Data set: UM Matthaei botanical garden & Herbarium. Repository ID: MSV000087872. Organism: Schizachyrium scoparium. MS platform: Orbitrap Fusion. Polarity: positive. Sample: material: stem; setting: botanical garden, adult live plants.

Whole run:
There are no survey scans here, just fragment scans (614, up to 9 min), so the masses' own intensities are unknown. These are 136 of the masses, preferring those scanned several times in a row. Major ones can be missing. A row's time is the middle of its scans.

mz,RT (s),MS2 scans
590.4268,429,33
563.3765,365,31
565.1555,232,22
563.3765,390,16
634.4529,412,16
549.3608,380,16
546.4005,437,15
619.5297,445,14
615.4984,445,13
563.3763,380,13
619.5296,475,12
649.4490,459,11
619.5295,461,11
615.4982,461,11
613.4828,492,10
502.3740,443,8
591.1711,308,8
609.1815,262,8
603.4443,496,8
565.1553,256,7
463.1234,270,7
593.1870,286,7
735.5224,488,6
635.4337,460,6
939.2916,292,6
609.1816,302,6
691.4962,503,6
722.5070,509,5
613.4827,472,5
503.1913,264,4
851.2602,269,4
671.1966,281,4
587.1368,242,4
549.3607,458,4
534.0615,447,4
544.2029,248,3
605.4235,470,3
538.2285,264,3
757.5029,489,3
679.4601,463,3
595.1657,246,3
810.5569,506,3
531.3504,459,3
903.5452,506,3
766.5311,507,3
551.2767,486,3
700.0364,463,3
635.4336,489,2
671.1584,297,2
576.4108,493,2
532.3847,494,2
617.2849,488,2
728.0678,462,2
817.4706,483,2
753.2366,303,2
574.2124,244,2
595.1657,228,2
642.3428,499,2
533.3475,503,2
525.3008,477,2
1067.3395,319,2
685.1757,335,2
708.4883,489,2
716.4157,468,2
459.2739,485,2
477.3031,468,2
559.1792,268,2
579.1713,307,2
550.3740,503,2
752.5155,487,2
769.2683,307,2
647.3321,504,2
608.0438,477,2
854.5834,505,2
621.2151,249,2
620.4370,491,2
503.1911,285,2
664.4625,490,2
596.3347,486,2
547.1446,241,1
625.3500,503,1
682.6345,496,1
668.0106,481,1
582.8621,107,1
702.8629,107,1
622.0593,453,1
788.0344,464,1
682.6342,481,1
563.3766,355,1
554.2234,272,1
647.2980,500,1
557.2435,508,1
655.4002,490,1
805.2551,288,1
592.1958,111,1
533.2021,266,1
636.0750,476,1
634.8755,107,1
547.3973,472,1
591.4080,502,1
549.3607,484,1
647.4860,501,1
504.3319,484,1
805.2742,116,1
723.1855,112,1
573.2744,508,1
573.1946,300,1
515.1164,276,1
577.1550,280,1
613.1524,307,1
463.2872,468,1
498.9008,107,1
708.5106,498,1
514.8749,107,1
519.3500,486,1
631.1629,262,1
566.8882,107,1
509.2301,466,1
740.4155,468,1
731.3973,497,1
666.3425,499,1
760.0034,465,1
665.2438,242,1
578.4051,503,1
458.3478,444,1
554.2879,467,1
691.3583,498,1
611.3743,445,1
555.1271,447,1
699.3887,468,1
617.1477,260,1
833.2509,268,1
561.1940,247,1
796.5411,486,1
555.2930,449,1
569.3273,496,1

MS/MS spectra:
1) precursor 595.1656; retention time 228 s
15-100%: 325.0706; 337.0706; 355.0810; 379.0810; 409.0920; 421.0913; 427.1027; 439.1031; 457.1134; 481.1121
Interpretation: C27H30O15, seen as [M+H]+. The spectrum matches Vicenin 2, O=c1cc(-c2ccc(O)cc2)oc2c(C3OC(CO)C(O)C(O)C3O)c(O)c(C3OC(CO)C(O)C(O)C3O)c(O)c12 (MSI level 2). (Phenylpropanoids and polyketides > Flavonoids).
Fragment ions:
325.0706 C18H13O6+
337.0706 C19H13O6+
355.0810 C19H15O7+
427.1027 C22H19O9+
457.1134 C23H21O10+
481.1121 C25H21O10+

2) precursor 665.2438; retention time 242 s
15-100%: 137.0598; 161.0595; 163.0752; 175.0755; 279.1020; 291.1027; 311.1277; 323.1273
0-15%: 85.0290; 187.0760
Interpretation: Tentatively COc1cc(C2Oc3c(OC)cc(C=CCOC4OC(CO)C(O)C(O)C4O)cc3C2CO)ccc1OC1OC(CO)C(O)C(O)C1O or a related isomer (C32H42O16, [M+H-H2O]+). Likely class: 2-arylbenzofuran flavonoids.
Fragment ions:
85.0290 C4H5O2+
137.0598 C8H9O2+
161.0595 C10H9O2+
163.0752 C10H11O2+
175.0755 C11H11O2+
187.0760 C12H11O2+
279.1020 C18H15O3+
291.1027 C19H15O3+
311.1277 C19H19O4+
323.1273 C20H19O4+

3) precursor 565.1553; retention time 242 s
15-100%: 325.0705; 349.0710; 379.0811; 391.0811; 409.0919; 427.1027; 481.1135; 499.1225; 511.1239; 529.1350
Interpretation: Neutral formula C26H28O14 ([M+H]+); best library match Isoschaftoside, SMILES O=c1cc(-c2ccc(O)cc2)oc2c(C3OC(CO)C(O)C(O)C3O)c(O)c(C3OCC(O)C(O)C3O)c(O)c12. The spectrum does not separate it from Schaftoside (O=c1cc(-c2ccc(O)cc2)oc2c(C3OCC(O)C(O)C3O)c(O)c(C3OC(CO)C(O)C(O)C3O)c(O)c12).
Fragment ions:
325.0705 C18H13O6+
427.1027 C22H19O9+
481.1135 C25H21O10+
499.1225 C25H23O11+
511.1239 C26H23O11+
529.1350 C26H25O12+

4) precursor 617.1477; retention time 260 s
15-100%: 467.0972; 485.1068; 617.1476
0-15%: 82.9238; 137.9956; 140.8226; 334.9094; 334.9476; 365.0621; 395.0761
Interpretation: Tentatively 2''-O-arabinopyranosylisoscoparin, COc1cc(-c2cc(=O)c3c(O)c(C4OC(CO)C(O)C(O)C4OC4OCC(O)C(O)C4O)c(O)cc3o2)ccc1O or a related isomer (C27H30O15, [M+Na]+). Likely class: Flavonoids.
Fragment ions:
365.0621 C18H14NaO7+
485.1068 C22H22NaO11+
617.1476 C27H30NaO15+ precursor

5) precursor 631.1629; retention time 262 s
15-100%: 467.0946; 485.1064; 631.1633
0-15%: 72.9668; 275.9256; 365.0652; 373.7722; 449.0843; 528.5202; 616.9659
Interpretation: Tentatively COc1cc(-c2cc(=O)c3c(O)c(C4OC(CO)C(O)C(O)C4OC4OC(C)C(O)C(O)C4O)c(O)cc3o2)ccc1O or a related isomer (C28H32O15, [M+Na]+).
Fragment ions:
449.0843 C22H18NaO9+
467.0946 C22H20NaO10+
485.1064 C22H22NaO11+
631.1633 C28H32NaO15+ precursor

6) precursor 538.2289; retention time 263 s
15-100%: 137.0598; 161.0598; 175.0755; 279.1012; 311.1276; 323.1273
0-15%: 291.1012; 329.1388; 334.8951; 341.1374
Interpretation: Level 3: C26H32O11 | [M+NH4]+ | Dehydrodiconiferyl alcohol 4-O-beta-D-glucopyranoside or isomer | COc1cc(C2Oc3c(OC)cc(C=CCO)cc3C2CO)ccc1OC1OC(CO)C(O)C(O)C1O. Compound class: Phenylpropanoids and polyketides > 2-arylbenzofuran flavonoids.
Fragment ions:
137.0598 C8H9O2+
161.0598 C10H9O2+
175.0755 C11H11O2+
279.1012 C18H15O3+
291.1012 C19H15O3+
311.1276 C19H19O4+
329.1388 C19H21O5+
341.1374 C20H21O5+

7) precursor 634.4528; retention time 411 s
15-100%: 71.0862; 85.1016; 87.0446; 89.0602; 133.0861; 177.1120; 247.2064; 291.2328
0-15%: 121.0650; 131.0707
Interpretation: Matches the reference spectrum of Nonoxynol-9. Formula C33H60O10, ion [M+NH4]+, structure C(CCCCCCCC)c1ccc(OCCOCCOCCOCCOCCOCCOCCOCCOCCO)cc1. No standard was run, so an isomer is possible. Compound class: Benzenoids / Phenol ethers.
Fragment ions:
71.0862 C5H11+
85.1016 C6H13+
87.0446 C4H7O2+
89.0602 C4H9O2+
121.0650 C8H9O+
131.0707 C6H11O3+
133.0861 C6H13O3+
177.1120 C8H17O4+
247.2064 C17H27O+
291.2328 C19H31O2+

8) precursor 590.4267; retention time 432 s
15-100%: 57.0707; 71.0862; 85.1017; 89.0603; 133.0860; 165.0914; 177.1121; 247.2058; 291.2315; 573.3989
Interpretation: Tentatively CCCCCCCCCc1ccc(OCCOCCOCCOCCOCCOCCOCCOCCO)cc1 or a related isomer (C31H56O9, [M+NH4]+). Likely class: Phenol ethers.
Fragment ions:
57.0707 C4H9+
71.0862 C5H11+
85.1017 C6H13+
165.0914 C10H13O2+
247.2058 C17H27O+
291.2315 C19H31O2+
573.3989 C31H57O9+
Candidates for C31H56O9 [M+NH4]+, with the chance of each:
42% CCCCCCCCCc1ccc(OCCOCCOCCOCCOCCOCCOCCOCCO)cc1
7% CCCCCCC(C)(C)c1ccc(OCCOCCOCCOCCOCCOCCOCCOCCO)cc1
3% CCC(C)CCC(CC)c1ccc(OCCOCCOCCOCCOCCOCCOCCOCCO)cc1
48% none of these

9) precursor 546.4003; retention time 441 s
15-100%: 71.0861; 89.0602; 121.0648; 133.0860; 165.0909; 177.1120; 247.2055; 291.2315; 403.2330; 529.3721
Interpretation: Tentatively CCCCCCCCCc1ccc(OCCOCCOCCOCCOCCOCCOCCO)cc1 or a related isomer (C29H52O8, [M+NH4]+).
Fragment ions:
71.0861 C5H11+
121.0648 C8H9O+
165.0909 C10H13O2+
247.2055 C17H27O+
291.2315 C19H31O2+
403.2330 C20H35O8+
529.3721 C29H53O8+
Candidates for C29H52O8 [M+NH4]+, with the chance of each:
22% CCCCCCCCCc1ccc(OCCOCCOCCOCCOCCOCCOCCO)cc1
18% CCCCCCC(C)(C)c1ccc(OCCOCCOCCOCCOCCOCCOCCO)cc1
60% none of these

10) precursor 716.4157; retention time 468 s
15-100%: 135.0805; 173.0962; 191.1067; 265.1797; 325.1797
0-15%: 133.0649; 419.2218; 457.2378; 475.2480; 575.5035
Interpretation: Tentatively CCCCOCC(O)COc1ccc(C(C)(C)c2ccc(OCC(O)COc3ccc(C(C)(C)c4ccc(OCC5CO5)cc4)cc3)cc2)cc1 or a related isomer (C43H54O8, [M+NH4]+). Likely class: Benzene and substituted derivatives.
Fragment ions:
133.0649 C9H9O+
135.0805 C9H11O+
173.0962 C12H13O+
191.1067 C12H15O2+
265.1797 C16H25O3+
325.1797 C21H25O3+
419.2218 C27H31O4+
457.2378 C30H33O4+
475.2480 C30H35O5+
Candidates for C43H54O8 [M+NH4]+, with the chance of each:
37% CCCCOCC(O)COc1ccc(C(C)(C)c2ccc(OCC(O)COc3ccc(C(C)(C)c4ccc(OCC5CO5)cc4)cc3)cc2)cc1
15% CC(C)COCC(O)COc1ccc(C(C)(C)c2ccc(OCC(O)COc3ccc(C(C)(C)c4ccc(OCC5CO5)cc4)cc3)cc2)cc1
48% none of these

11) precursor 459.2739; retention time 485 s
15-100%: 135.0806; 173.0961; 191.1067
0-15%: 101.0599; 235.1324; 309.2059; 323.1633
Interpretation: Likely CCCCOCCOCC(O)COc1ccc(C(C)(C)c2ccc(OCC3CO3)cc2)cc1 (C27H38O6, [M+H]+). Likely class: Benzene and substituted derivatives.
Fragment ions:
135.0806 C9H11O+
173.0961 C12H13O+
191.1067 C12H15O2+
235.1324 C14H19O3+
309.2059 C18H29O4+
Candidates for C27H38O6 [M+H]+, with the chance of each:
71% CCCCOCCOCC(O)COc1ccc(C(C)(C)c2ccc(OCC3CO3)cc2)cc1
29% none of these

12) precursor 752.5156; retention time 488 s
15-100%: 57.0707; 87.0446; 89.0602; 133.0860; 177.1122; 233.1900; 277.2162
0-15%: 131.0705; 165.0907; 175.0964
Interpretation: Likely CC(C)(C)CC(C)(C)c1ccc(OCCOCCOCCOCCOCCOCCOCCOCCOCCOCCOCCOCCO)cc1 (C38H70O13, [M+NH4]+).
Fragment ions:
57.0707 C4H9+
87.0446 C4H7O2+
89.0602 C4H9O2+
131.0705 C6H11O3+
133.0860 C6H13O3+
165.0907 C10H13O2+
175.0964 C8H15O4+
177.1122 C8H17O4+
233.1900 C16H25O+
277.2162 C18H29O2+
Candidates for C38H70O13 [M+NH4]+, with the chance of each:
74% CC(C)(C)CC(C)(C)c1ccc(OCCOCCOCCOCCOCCOCCOCCOCCOCCOCCOCCOCCO)cc1
4% CCCCCCCCc1ccc(OCCOCCOCCOCCOCCOCCOCCOCCOCCOCCOCCOCCO)cc1
22% none of these

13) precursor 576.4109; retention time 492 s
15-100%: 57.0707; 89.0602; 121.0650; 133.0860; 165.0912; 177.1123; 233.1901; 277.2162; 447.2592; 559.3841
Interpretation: [M+NH4]+ of C30H54O9; best candidate, uncertain: Anapoe-X-114, CC(C)(C)CC(C)(C)c1ccc(OCCOCCOCCOCCOCCOCCOCCOCCO)cc1.
Fragment ions:
57.0707 C4H9+
89.0602 C4H9O2+
121.0650 C8H9O+
133.0860 C6H13O3+
165.0912 C10H13O2+
177.1123 C8H17O4+
233.1901 C16H25O+
277.2162 C18H29O2+
447.2592 C22H39O9+
559.3841 C30H55O9+
Candidates for C30H54O9 [M+NH4]+, with the chance of each:
54% Anapoe-X-114, CC(C)(C)CC(C)(C)c1ccc(OCCOCCOCCOCCOCCOCCOCCOCCO)cc1
11% CCCCCCCCc1ccc(OCCOCCOCCOCCOCCOCCOCCOCCO)cc1
35% none of these

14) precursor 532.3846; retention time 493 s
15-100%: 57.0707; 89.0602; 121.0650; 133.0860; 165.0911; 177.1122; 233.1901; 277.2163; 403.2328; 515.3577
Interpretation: Likely CC(C)(C)CC(C)(C)c1ccc(OCCOCCOCCOCCOCCOCCOCCO)cc1 (C28H50O8, [M+NH4]+). Likely class: Benzene and substituted derivatives.
Fragment ions:
57.0707 C4H9+
121.0650 C8H9O+
165.0911 C10H13O2+
233.1901 C16H25O+
277.2163 C18H29O2+
403.2328 C20H35O8+
515.3577 C28H51O8+
Candidates for C28H50O8 [M+NH4]+, with the chance of each:
79% CC(C)(C)CC(C)(C)c1ccc(OCCOCCOCCOCCOCCOCCOCCO)cc1
21% none of these

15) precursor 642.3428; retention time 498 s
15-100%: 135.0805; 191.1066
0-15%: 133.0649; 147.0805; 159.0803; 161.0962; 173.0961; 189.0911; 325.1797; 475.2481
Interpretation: Likely CC(C)(c1ccc(OCC(O)COc2ccc(C(C)(C)c3ccc(OCC4CO4)cc3)cc2)cc1)c1ccc(OCC2CO2)cc1 (C39H44O7, [M+NH4]+). Likely class: Benzene and substituted derivatives.
Fragment ions:
133.0649 C9H9O+
135.0805 C9H11O+
147.0805 C10H11O+
161.0962 C11H13O+
173.0961 C12H13O+
191.1066 C12H15O2+
325.1797 C21H25O3+
475.2481 C30H35O5+
Candidates for C39H44O7 [M+NH4]+, with the chance of each:
70% CC(C)(c1ccc(OCC(O)COc2ccc(C(C)(C)c3ccc(OCC4CO4)cc3)cc2)cc1)c1ccc(OCC2CO2)cc1
30% none of these

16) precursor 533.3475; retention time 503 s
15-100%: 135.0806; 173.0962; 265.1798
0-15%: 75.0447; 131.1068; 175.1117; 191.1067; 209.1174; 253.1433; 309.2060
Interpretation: Likely CCCCOCCOCC(O)COc1ccc(C(C)(C)c2ccc(OCC(O)COCCCC)cc2)cc1 (C31H48O7, [M+H]+).
Fragment ions:
75.0447 C3H7O2+
131.1068 C7H15O2+
135.0806 C9H11O+
173.0962 C12H13O+
175.1117 C12H15O+
191.1067 C12H15O2+
253.1433 C14H21O4+
265.1798 C16H25O3+
309.2060 C18H29O4+
Candidates for C31H48O7 [M+H]+, with the chance of each:
74% CCCCOCCOCC(O)COc1ccc(C(C)(C)c2ccc(OCC(O)COCCCC)cc2)cc1
26% none of these

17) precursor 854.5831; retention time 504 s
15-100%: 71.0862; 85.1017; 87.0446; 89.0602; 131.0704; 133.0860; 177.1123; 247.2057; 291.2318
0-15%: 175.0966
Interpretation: Tentatively CCCCCCCCCc1ccc(OCCOCCOCCOCCOCCOCCOCCOCCOCCOCCOCCOCCOCCOCCO)cc1 or a related isomer (C43H80O15, [M+NH4]+). Likely class: Phenol ethers.
Fragment ions:
71.0862 C5H11+
85.1017 C6H13+
87.0446 C4H7O2+
89.0602 C4H9O2+
131.0704 C6H11O3+
133.0860 C6H13O3+
175.0966 C8H15O4+
177.1123 C8H17O4+
247.2057 C17H27O+
291.2318 C19H31O2+
Candidates for C43H80O15 [M+NH4]+, with the chance of each:
33% CCCCCCCCCc1ccc(OCCOCCOCCOCCOCCOCCOCCOCCOCCOCCOCCOCCOCCOCCO)cc1
6% CCC(C)CCC(CC)c1ccc(OCCOCCOCCOCCOCCOCCOCCOCCOCCOCCOCCOCCOCCOCCO)cc1
4% CCCCCCC(C)(C)c1ccc(OCCOCCOCCOCCOCCOCCOCCOCCOCCOCCOCCOCCOCCOCCO)cc1
57% none of these

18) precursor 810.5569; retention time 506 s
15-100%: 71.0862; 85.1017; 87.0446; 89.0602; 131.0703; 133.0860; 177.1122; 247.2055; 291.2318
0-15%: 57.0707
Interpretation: Tentatively CCCCCCCCCc1ccc(OCCOCCOCCOCCOCCOCCOCCOCCOCCOCCOCCOCCOCCO)cc1 or a related isomer (C41H76O14, [M+NH4]+).
Fragment ions:
57.0707 C4H9+
71.0862 C5H11+
85.1017 C6H13+
87.0446 C4H7O2+
89.0602 C4H9O2+
131.0703 C6H11O3+
133.0860 C6H13O3+
177.1122 C8H17O4+
247.2055 C17H27O+
291.2318 C19H31O2+
Candidates for C41H76O14 [M+NH4]+, with the chance of each:
23% CCCCCCCCCc1ccc(OCCOCCOCCOCCOCCOCCOCCOCCOCCOCCOCCOCCOCCO)cc1
5% CCCCCCC(C)(C)c1ccc(OCCOCCOCCOCCOCCOCCOCCOCCOCCOCCOCCOCCOCCO)cc1
5% CCC(C)CCC(CC)c1ccc(OCCOCCOCCOCCOCCOCCOCCOCCOCCOCCOCCOCCOCCO)cc1
3% CCCCCC(C)(CC)c1ccc(OCCOCCOCCOCCOCCOCCOCCOCCOCCOCCOCCOCCOCCO)cc1
64% none of these

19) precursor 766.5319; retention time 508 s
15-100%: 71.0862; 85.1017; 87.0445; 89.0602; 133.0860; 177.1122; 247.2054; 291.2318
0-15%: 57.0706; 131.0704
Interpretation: Tentatively CCCCCCCCCc1ccc(OCCOCCOCCOCCOCCOCCOCCOCCOCCOCCOCCOCCO)cc1 or a related isomer (C39H72O13, [M+NH4]+). Likely class: Phenol ethers.
Fragment ions:
57.0706 C4H9+
71.0862 C5H11+
85.1017 C6H13+
87.0445 C4H7O2+
89.0602 C4H9O2+
131.0704 C6H11O3+
133.0860 C6H13O3+
177.1122 C8H17O4+
247.2054 C17H27O+
291.2318 C19H31O2+
Candidates for C39H72O13 [M+NH4]+, with the chance of each:
34% CCCCCCCCCc1ccc(OCCOCCOCCOCCOCCOCCOCCOCCOCCOCCOCCOCCO)cc1
10% CCCCCCC(C)(C)c1ccc(OCCOCCOCCOCCOCCOCCOCCOCCOCCOCCOCCOCCO)cc1
6% CCC(C)CCC(CC)c1ccc(OCCOCCOCCOCCOCCOCCOCCOCCOCCOCCOCCOCCO)cc1
3% CCCCC(CCCC)c1ccc(OCCOCCOCCOCCOCCOCCOCCOCCOCCOCCOCCOCCO)cc1
47% none of these

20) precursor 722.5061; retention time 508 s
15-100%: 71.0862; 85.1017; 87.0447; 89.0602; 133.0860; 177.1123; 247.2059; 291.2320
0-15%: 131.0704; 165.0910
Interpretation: Tentatively CCCCCCCCCc1ccc(OCCOCCOCCOCCOCCOCCOCCOCCOCCOCCOCCO)cc1 or a related isomer (C37H68O12, [M+NH4]+). Likely class: Phenol ethers.
Fragment ions:
71.0862 C5H11+
85.1017 C6H13+
87.0447 C4H7O2+
89.0602 C4H9O2+
131.0704 C6H11O3+
133.0860 C6H13O3+
165.0910 C10H13O2+
177.1123 C8H17O4+
247.2059 C17H27O+
291.2320 C19H31O2+
Candidates for C37H68O12 [M+NH4]+, with the chance of each:
37% CCCCCCCCCc1ccc(OCCOCCOCCOCCOCCOCCOCCOCCOCCOCCOCCO)cc1
11% CCCCCCC(C)(C)c1ccc(OCCOCCOCCOCCOCCOCCOCCOCCOCCOCCOCCO)cc1
6% CCC(C)CCC(CC)c1ccc(OCCOCCOCCOCCOCCOCCOCCOCCOCCOCCOCCO)cc1
46% none of these

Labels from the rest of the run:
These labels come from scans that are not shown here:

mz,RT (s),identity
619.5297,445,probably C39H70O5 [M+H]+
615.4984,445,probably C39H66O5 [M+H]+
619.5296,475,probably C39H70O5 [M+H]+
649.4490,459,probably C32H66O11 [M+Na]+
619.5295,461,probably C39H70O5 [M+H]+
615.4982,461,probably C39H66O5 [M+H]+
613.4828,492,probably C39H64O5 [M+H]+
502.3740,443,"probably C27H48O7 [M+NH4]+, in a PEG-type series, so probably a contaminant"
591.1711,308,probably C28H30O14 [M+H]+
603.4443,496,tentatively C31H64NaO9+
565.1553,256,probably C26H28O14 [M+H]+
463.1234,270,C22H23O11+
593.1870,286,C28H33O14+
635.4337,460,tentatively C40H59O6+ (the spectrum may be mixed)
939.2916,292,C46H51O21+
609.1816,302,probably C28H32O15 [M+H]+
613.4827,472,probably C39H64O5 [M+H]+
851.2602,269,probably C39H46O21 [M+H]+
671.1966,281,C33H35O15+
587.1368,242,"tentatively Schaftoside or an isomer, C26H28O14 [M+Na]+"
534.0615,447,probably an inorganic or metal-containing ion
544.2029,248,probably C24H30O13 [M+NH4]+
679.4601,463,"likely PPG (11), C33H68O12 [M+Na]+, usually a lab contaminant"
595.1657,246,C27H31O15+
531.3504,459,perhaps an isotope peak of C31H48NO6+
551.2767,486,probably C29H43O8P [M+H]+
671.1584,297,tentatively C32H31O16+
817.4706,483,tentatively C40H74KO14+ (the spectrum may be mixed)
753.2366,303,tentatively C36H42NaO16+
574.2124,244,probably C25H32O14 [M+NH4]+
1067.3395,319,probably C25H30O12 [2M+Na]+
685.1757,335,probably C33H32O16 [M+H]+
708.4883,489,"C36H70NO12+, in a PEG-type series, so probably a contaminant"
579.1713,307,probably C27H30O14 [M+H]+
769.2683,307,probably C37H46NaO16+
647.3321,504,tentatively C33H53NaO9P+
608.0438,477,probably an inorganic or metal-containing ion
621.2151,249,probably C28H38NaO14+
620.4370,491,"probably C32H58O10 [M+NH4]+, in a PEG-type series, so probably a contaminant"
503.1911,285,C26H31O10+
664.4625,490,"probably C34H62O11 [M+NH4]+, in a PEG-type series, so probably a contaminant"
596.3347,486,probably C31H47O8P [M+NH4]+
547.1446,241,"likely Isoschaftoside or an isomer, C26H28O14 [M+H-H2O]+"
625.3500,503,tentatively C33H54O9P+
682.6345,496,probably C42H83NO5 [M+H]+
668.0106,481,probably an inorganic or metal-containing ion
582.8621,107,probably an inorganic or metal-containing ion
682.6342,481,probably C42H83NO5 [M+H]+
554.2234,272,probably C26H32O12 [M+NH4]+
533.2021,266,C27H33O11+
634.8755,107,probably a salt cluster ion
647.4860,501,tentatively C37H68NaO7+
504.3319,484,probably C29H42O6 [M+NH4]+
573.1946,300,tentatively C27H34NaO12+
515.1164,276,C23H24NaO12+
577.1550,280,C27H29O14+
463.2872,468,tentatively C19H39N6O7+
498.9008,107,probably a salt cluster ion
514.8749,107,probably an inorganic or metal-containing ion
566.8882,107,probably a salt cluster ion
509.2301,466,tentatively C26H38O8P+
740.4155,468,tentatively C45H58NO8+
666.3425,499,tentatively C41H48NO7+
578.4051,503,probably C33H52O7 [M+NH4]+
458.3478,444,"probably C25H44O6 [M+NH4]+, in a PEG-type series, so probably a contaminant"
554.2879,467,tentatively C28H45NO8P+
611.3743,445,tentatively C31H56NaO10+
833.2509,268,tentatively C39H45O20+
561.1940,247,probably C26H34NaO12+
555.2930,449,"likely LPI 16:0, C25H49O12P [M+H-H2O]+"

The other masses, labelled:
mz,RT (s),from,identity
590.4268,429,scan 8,"tentatively CCCCCCCCCc1ccc(OCCOCCOCCOCCOCCOCCOCCOCCO)cc1 or an isomer, C31H56O9 [M+NH4]+, usually a lab contaminant"
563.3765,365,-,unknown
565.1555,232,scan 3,"putatively Isoschaftoside or an isomer, C26H28O14 [M+H]+"
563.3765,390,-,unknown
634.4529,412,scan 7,"putatively Nonoxynol-9, C33H60O10 [M+NH4]+, usually a lab contaminant"
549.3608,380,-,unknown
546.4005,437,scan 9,"tentatively CCCCCCCCCc1ccc(OCCOCCOCCOCCOCCOCCOCCO)cc1 or an isomer, C29H52O8 [M+NH4]+, usually a lab contaminant"
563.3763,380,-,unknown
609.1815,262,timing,probably [M+H]+ of the molecule that gives 631.1629 (C28H32O15)
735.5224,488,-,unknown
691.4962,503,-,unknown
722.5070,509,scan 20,"tentatively CCCCCCCCCc1ccc(OCCOCCOCCOCCOCCOCCOCCOCCOCCOCCOCCO)cc1 or an isomer, C37H68O12 [M+NH4]+, usually a lab contaminant"
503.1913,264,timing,probably [M+H-H2O]+ of the molecule that gives 538.2285 (C26H32O11)
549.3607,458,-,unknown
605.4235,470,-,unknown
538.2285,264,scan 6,"tentatively Dehydrodiconiferyl alcohol 4-O-beta-D-glucopyranoside or an isomer, C26H32O11 [M+NH4]+"
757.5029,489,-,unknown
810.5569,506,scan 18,"tentatively CCCCCCCCCc1ccc(OCCOCCOCCOCCOCCOCCOCCOCCOCCOCCOCCOCCOCCO)cc1 or an isomer, C41H76O14 [M+NH4]+, usually a lab contaminant"
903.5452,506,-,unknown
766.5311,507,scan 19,"tentatively CCCCCCCCCc1ccc(OCCOCCOCCOCCOCCOCCOCCOCCOCCOCCOCCOCCO)cc1 or an isomer, C39H72O13 [M+NH4]+, usually a lab contaminant"
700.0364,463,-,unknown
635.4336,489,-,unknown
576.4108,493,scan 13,"tentatively Anapoe-X-114, C30H54O9 [M+NH4]+, usually a lab contaminant"
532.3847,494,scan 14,"likely CC(C)(C)CC(C)(C)c1ccc(OCCOCCOCCOCCOCCOCCOCCO)cc1, C28H50O8 [M+NH4]+, usually a lab contaminant"
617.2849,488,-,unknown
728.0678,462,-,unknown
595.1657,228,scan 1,"putatively Vicenin 2, C27H30O15 [M+H]+"
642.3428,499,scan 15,"likely CC(C)(c1ccc(OCC(O)COc2ccc(C(C)(C)c3ccc(OCC4CO4)cc3)cc2)cc1)c1ccc(OCC2CO2)cc1, C39H44O7 [M+NH4]+, usually a lab contaminant"
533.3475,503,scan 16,"likely CCCCOCCOCC(O)COc1ccc(C(C)(C)c2ccc(OCC(O)COCCCC)cc2)cc1, C31H48O7 [M+H]+, usually a lab contaminant"
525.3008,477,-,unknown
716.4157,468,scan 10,"tentatively CCCCOCC(O)COc1ccc(C(C)(C)c2ccc(OCC(O)COc3ccc(C(C)(C)c4ccc(OCC5CO5)cc4)cc3)cc2)cc1 or an isomer, C43H54O8 [M+NH4]+"
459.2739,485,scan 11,"likely CCCCOCCOCC(O)COc1ccc(C(C)(C)c2ccc(OCC3CO3)cc2)cc1, C27H38O6 [M+H]+, usually a lab contaminant"
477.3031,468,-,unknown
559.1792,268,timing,probably [M+Na]+ of the molecule that gives 554.2234 (C26H32O12)
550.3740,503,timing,"probably [M+NH4]+ of the molecule that gives 533.3475 (C31H48O7), usually a lab contaminant"
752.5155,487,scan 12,"likely CC(C)(C)CC(C)(C)c1ccc(OCCOCCOCCOCCOCCOCCOCCOCCOCCOCCOCCOCCO)cc1, C38H70O13 [M+NH4]+, usually a lab contaminant"
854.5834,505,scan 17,"tentatively CCCCCCCCCc1ccc(OCCOCCOCCOCCOCCOCCOCCOCCOCCOCCOCCOCCOCCOCCO)cc1 or an isomer, C43H80O15 [M+NH4]+, usually a lab contaminant"
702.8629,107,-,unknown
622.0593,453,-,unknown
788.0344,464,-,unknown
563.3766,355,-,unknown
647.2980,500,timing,"probably [M+Na]+ of the molecule that gives 642.3428 (C39H44O7), usually a lab contaminant"
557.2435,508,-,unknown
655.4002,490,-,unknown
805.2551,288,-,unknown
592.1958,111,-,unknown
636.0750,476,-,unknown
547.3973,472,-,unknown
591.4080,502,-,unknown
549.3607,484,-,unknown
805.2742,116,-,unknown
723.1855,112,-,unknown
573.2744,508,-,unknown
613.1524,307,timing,probably [M+Na]+ of the molecule that gives 591.1711 (C28H30O14)
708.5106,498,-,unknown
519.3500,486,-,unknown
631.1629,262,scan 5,"tentatively COc1cc(-c2cc(=O)c3c(O)c(C4OC(CO)C(O)C(O)C4OC4OC(C)C(O)C(O)C4O)c(O)cc3o2)ccc1O or an isomer, C28H32O15 [M+Na]+"
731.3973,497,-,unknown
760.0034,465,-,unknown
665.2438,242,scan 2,"tentatively COc1cc(C2Oc3c(OC)cc(C=CCOC4OC(CO)C(O)C(O)C4O)cc3C2CO)ccc1OC1OC(CO)C(O)C(O)C1O or an isomer, C32H42O16 [M+H-H2O]+"
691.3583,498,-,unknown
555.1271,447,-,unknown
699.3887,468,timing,probably [M+H]+ of the molecule that gives 716.4157 (C43H54O8)
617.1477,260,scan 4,"tentatively 2''-O-arabinopyranosylisoscoparin or an isomer, C27H30O15 [M+Na]+"
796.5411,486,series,"probably a PEG-type polymer or detergent, one of a series with steps of C2H4O"
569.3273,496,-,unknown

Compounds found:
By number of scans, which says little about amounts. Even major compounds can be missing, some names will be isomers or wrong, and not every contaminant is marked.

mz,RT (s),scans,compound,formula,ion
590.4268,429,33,"tentatively CCCCCCCCCc1ccc(OCCOCCOCCOCCOCCOCCOCCOCCO)cc1 or an isomer, usually a lab contaminant",C31H56O9,[M+NH4]+
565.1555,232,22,putatively Isoschaftoside or an isomer,C26H28O14,[M+H]+
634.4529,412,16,"putatively Nonoxynol-9, usually a lab contaminant",C33H60O10,[M+NH4]+
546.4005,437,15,"tentatively CCCCCCCCCc1ccc(OCCOCCOCCOCCOCCOCCOCCO)cc1 or an isomer, usually a lab contaminant",C29H52O8,[M+NH4]+
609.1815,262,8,tentatively COc1cc(-c2cc(=O)c3c(O)c(C4OC(CO)C(O)C(O)C4OC4OC(C)C(O)C(O)C4O)c(O)cc3o2)ccc1O or an isomer,C28H32O15,probably [M+H]+
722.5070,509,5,"tentatively CCCCCCCCCc1ccc(OCCOCCOCCOCCOCCOCCOCCOCCOCCOCCOCCO)cc1 or an isomer, usually a lab contaminant",C37H68O12,[M+NH4]+
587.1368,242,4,tentatively Schaftoside or an isomer,C26H28O14,[M+Na]+
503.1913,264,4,tentatively Dehydrodiconiferyl alcohol 4-O-beta-D-glucopyranoside or an isomer,C26H32O11,probably [M+H-H2O]+
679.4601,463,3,"likely PPG (11), usually a lab contaminant",C33H68O12,[M+Na]+
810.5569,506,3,"tentatively CCCCCCCCCc1ccc(OCCOCCOCCOCCOCCOCCOCCOCCOCCOCCOCCOCCOCCO)cc1 or an isomer, usually a lab contaminant",C41H76O14,[M+NH4]+
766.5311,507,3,"tentatively CCCCCCCCCc1ccc(OCCOCCOCCOCCOCCOCCOCCOCCOCCOCCOCCOCCO)cc1 or an isomer, usually a lab contaminant",C39H72O13,[M+NH4]+
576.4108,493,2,"tentatively Anapoe-X-114, usually a lab contaminant",C30H54O9,[M+NH4]+
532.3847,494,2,"likely CC(C)(C)CC(C)(C)c1ccc(OCCOCCOCCOCCOCCOCCOCCO)cc1, usually a lab contaminant",C28H50O8,[M+NH4]+
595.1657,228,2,putatively Vicenin 2,C27H30O15,[M+H]+
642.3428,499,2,"likely CC(C)(c1ccc(OCC(O)COc2ccc(C(C)(C)c3ccc(OCC4CO4)cc3)cc2)cc1)c1ccc(OCC2CO2)cc1, usually a lab contaminant",C39H44O7,[M+NH4]+
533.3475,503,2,"likely CCCCOCCOCC(O)COc1ccc(C(C)(C)c2ccc(OCC(O)COCCCC)cc2)cc1, usually a lab contaminant",C31H48O7,[M+H]+
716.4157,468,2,tentatively CCCCOCC(O)COc1ccc(C(C)(C)c2ccc(OCC(O)COc3ccc(C(C)(C)c4ccc(OCC5CO5)cc4)cc3)cc2)cc1 or an isomer,C43H54O8,[M+NH4]+
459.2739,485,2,"likely CCCCOCCOCC(O)COc1ccc(C(C)(C)c2ccc(OCC3CO3)cc2)cc1, usually a lab contaminant",C27H38O6,[M+H]+
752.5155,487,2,"likely CC(C)(C)CC(C)(C)c1ccc(OCCOCCOCCOCCOCCOCCOCCOCCOCCOCCOCCOCCO)cc1, usually a lab contaminant",C38H70O13,[M+NH4]+
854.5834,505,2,"tentatively CCCCCCCCCc1ccc(OCCOCCOCCOCCOCCOCCOCCOCCOCCOCCOCCOCCOCCOCCO)cc1 or an isomer, usually a lab contaminant",C43H80O15,[M+NH4]+
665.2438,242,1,tentatively COc1cc(C2Oc3c(OC)cc(C=CCOC4OC(CO)C(O)C(O)C4O)cc3C2CO)ccc1OC1OC(CO)C(O)C(O)C1O or an isomer,C32H42O16,[M+H-H2O]+
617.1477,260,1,tentatively 2''-O-arabinopyranosylisoscoparin or an isomer,C27H30O15,[M+Na]+
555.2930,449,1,likely LPI 16:0,C25H49O12P,[M+H-H2O]+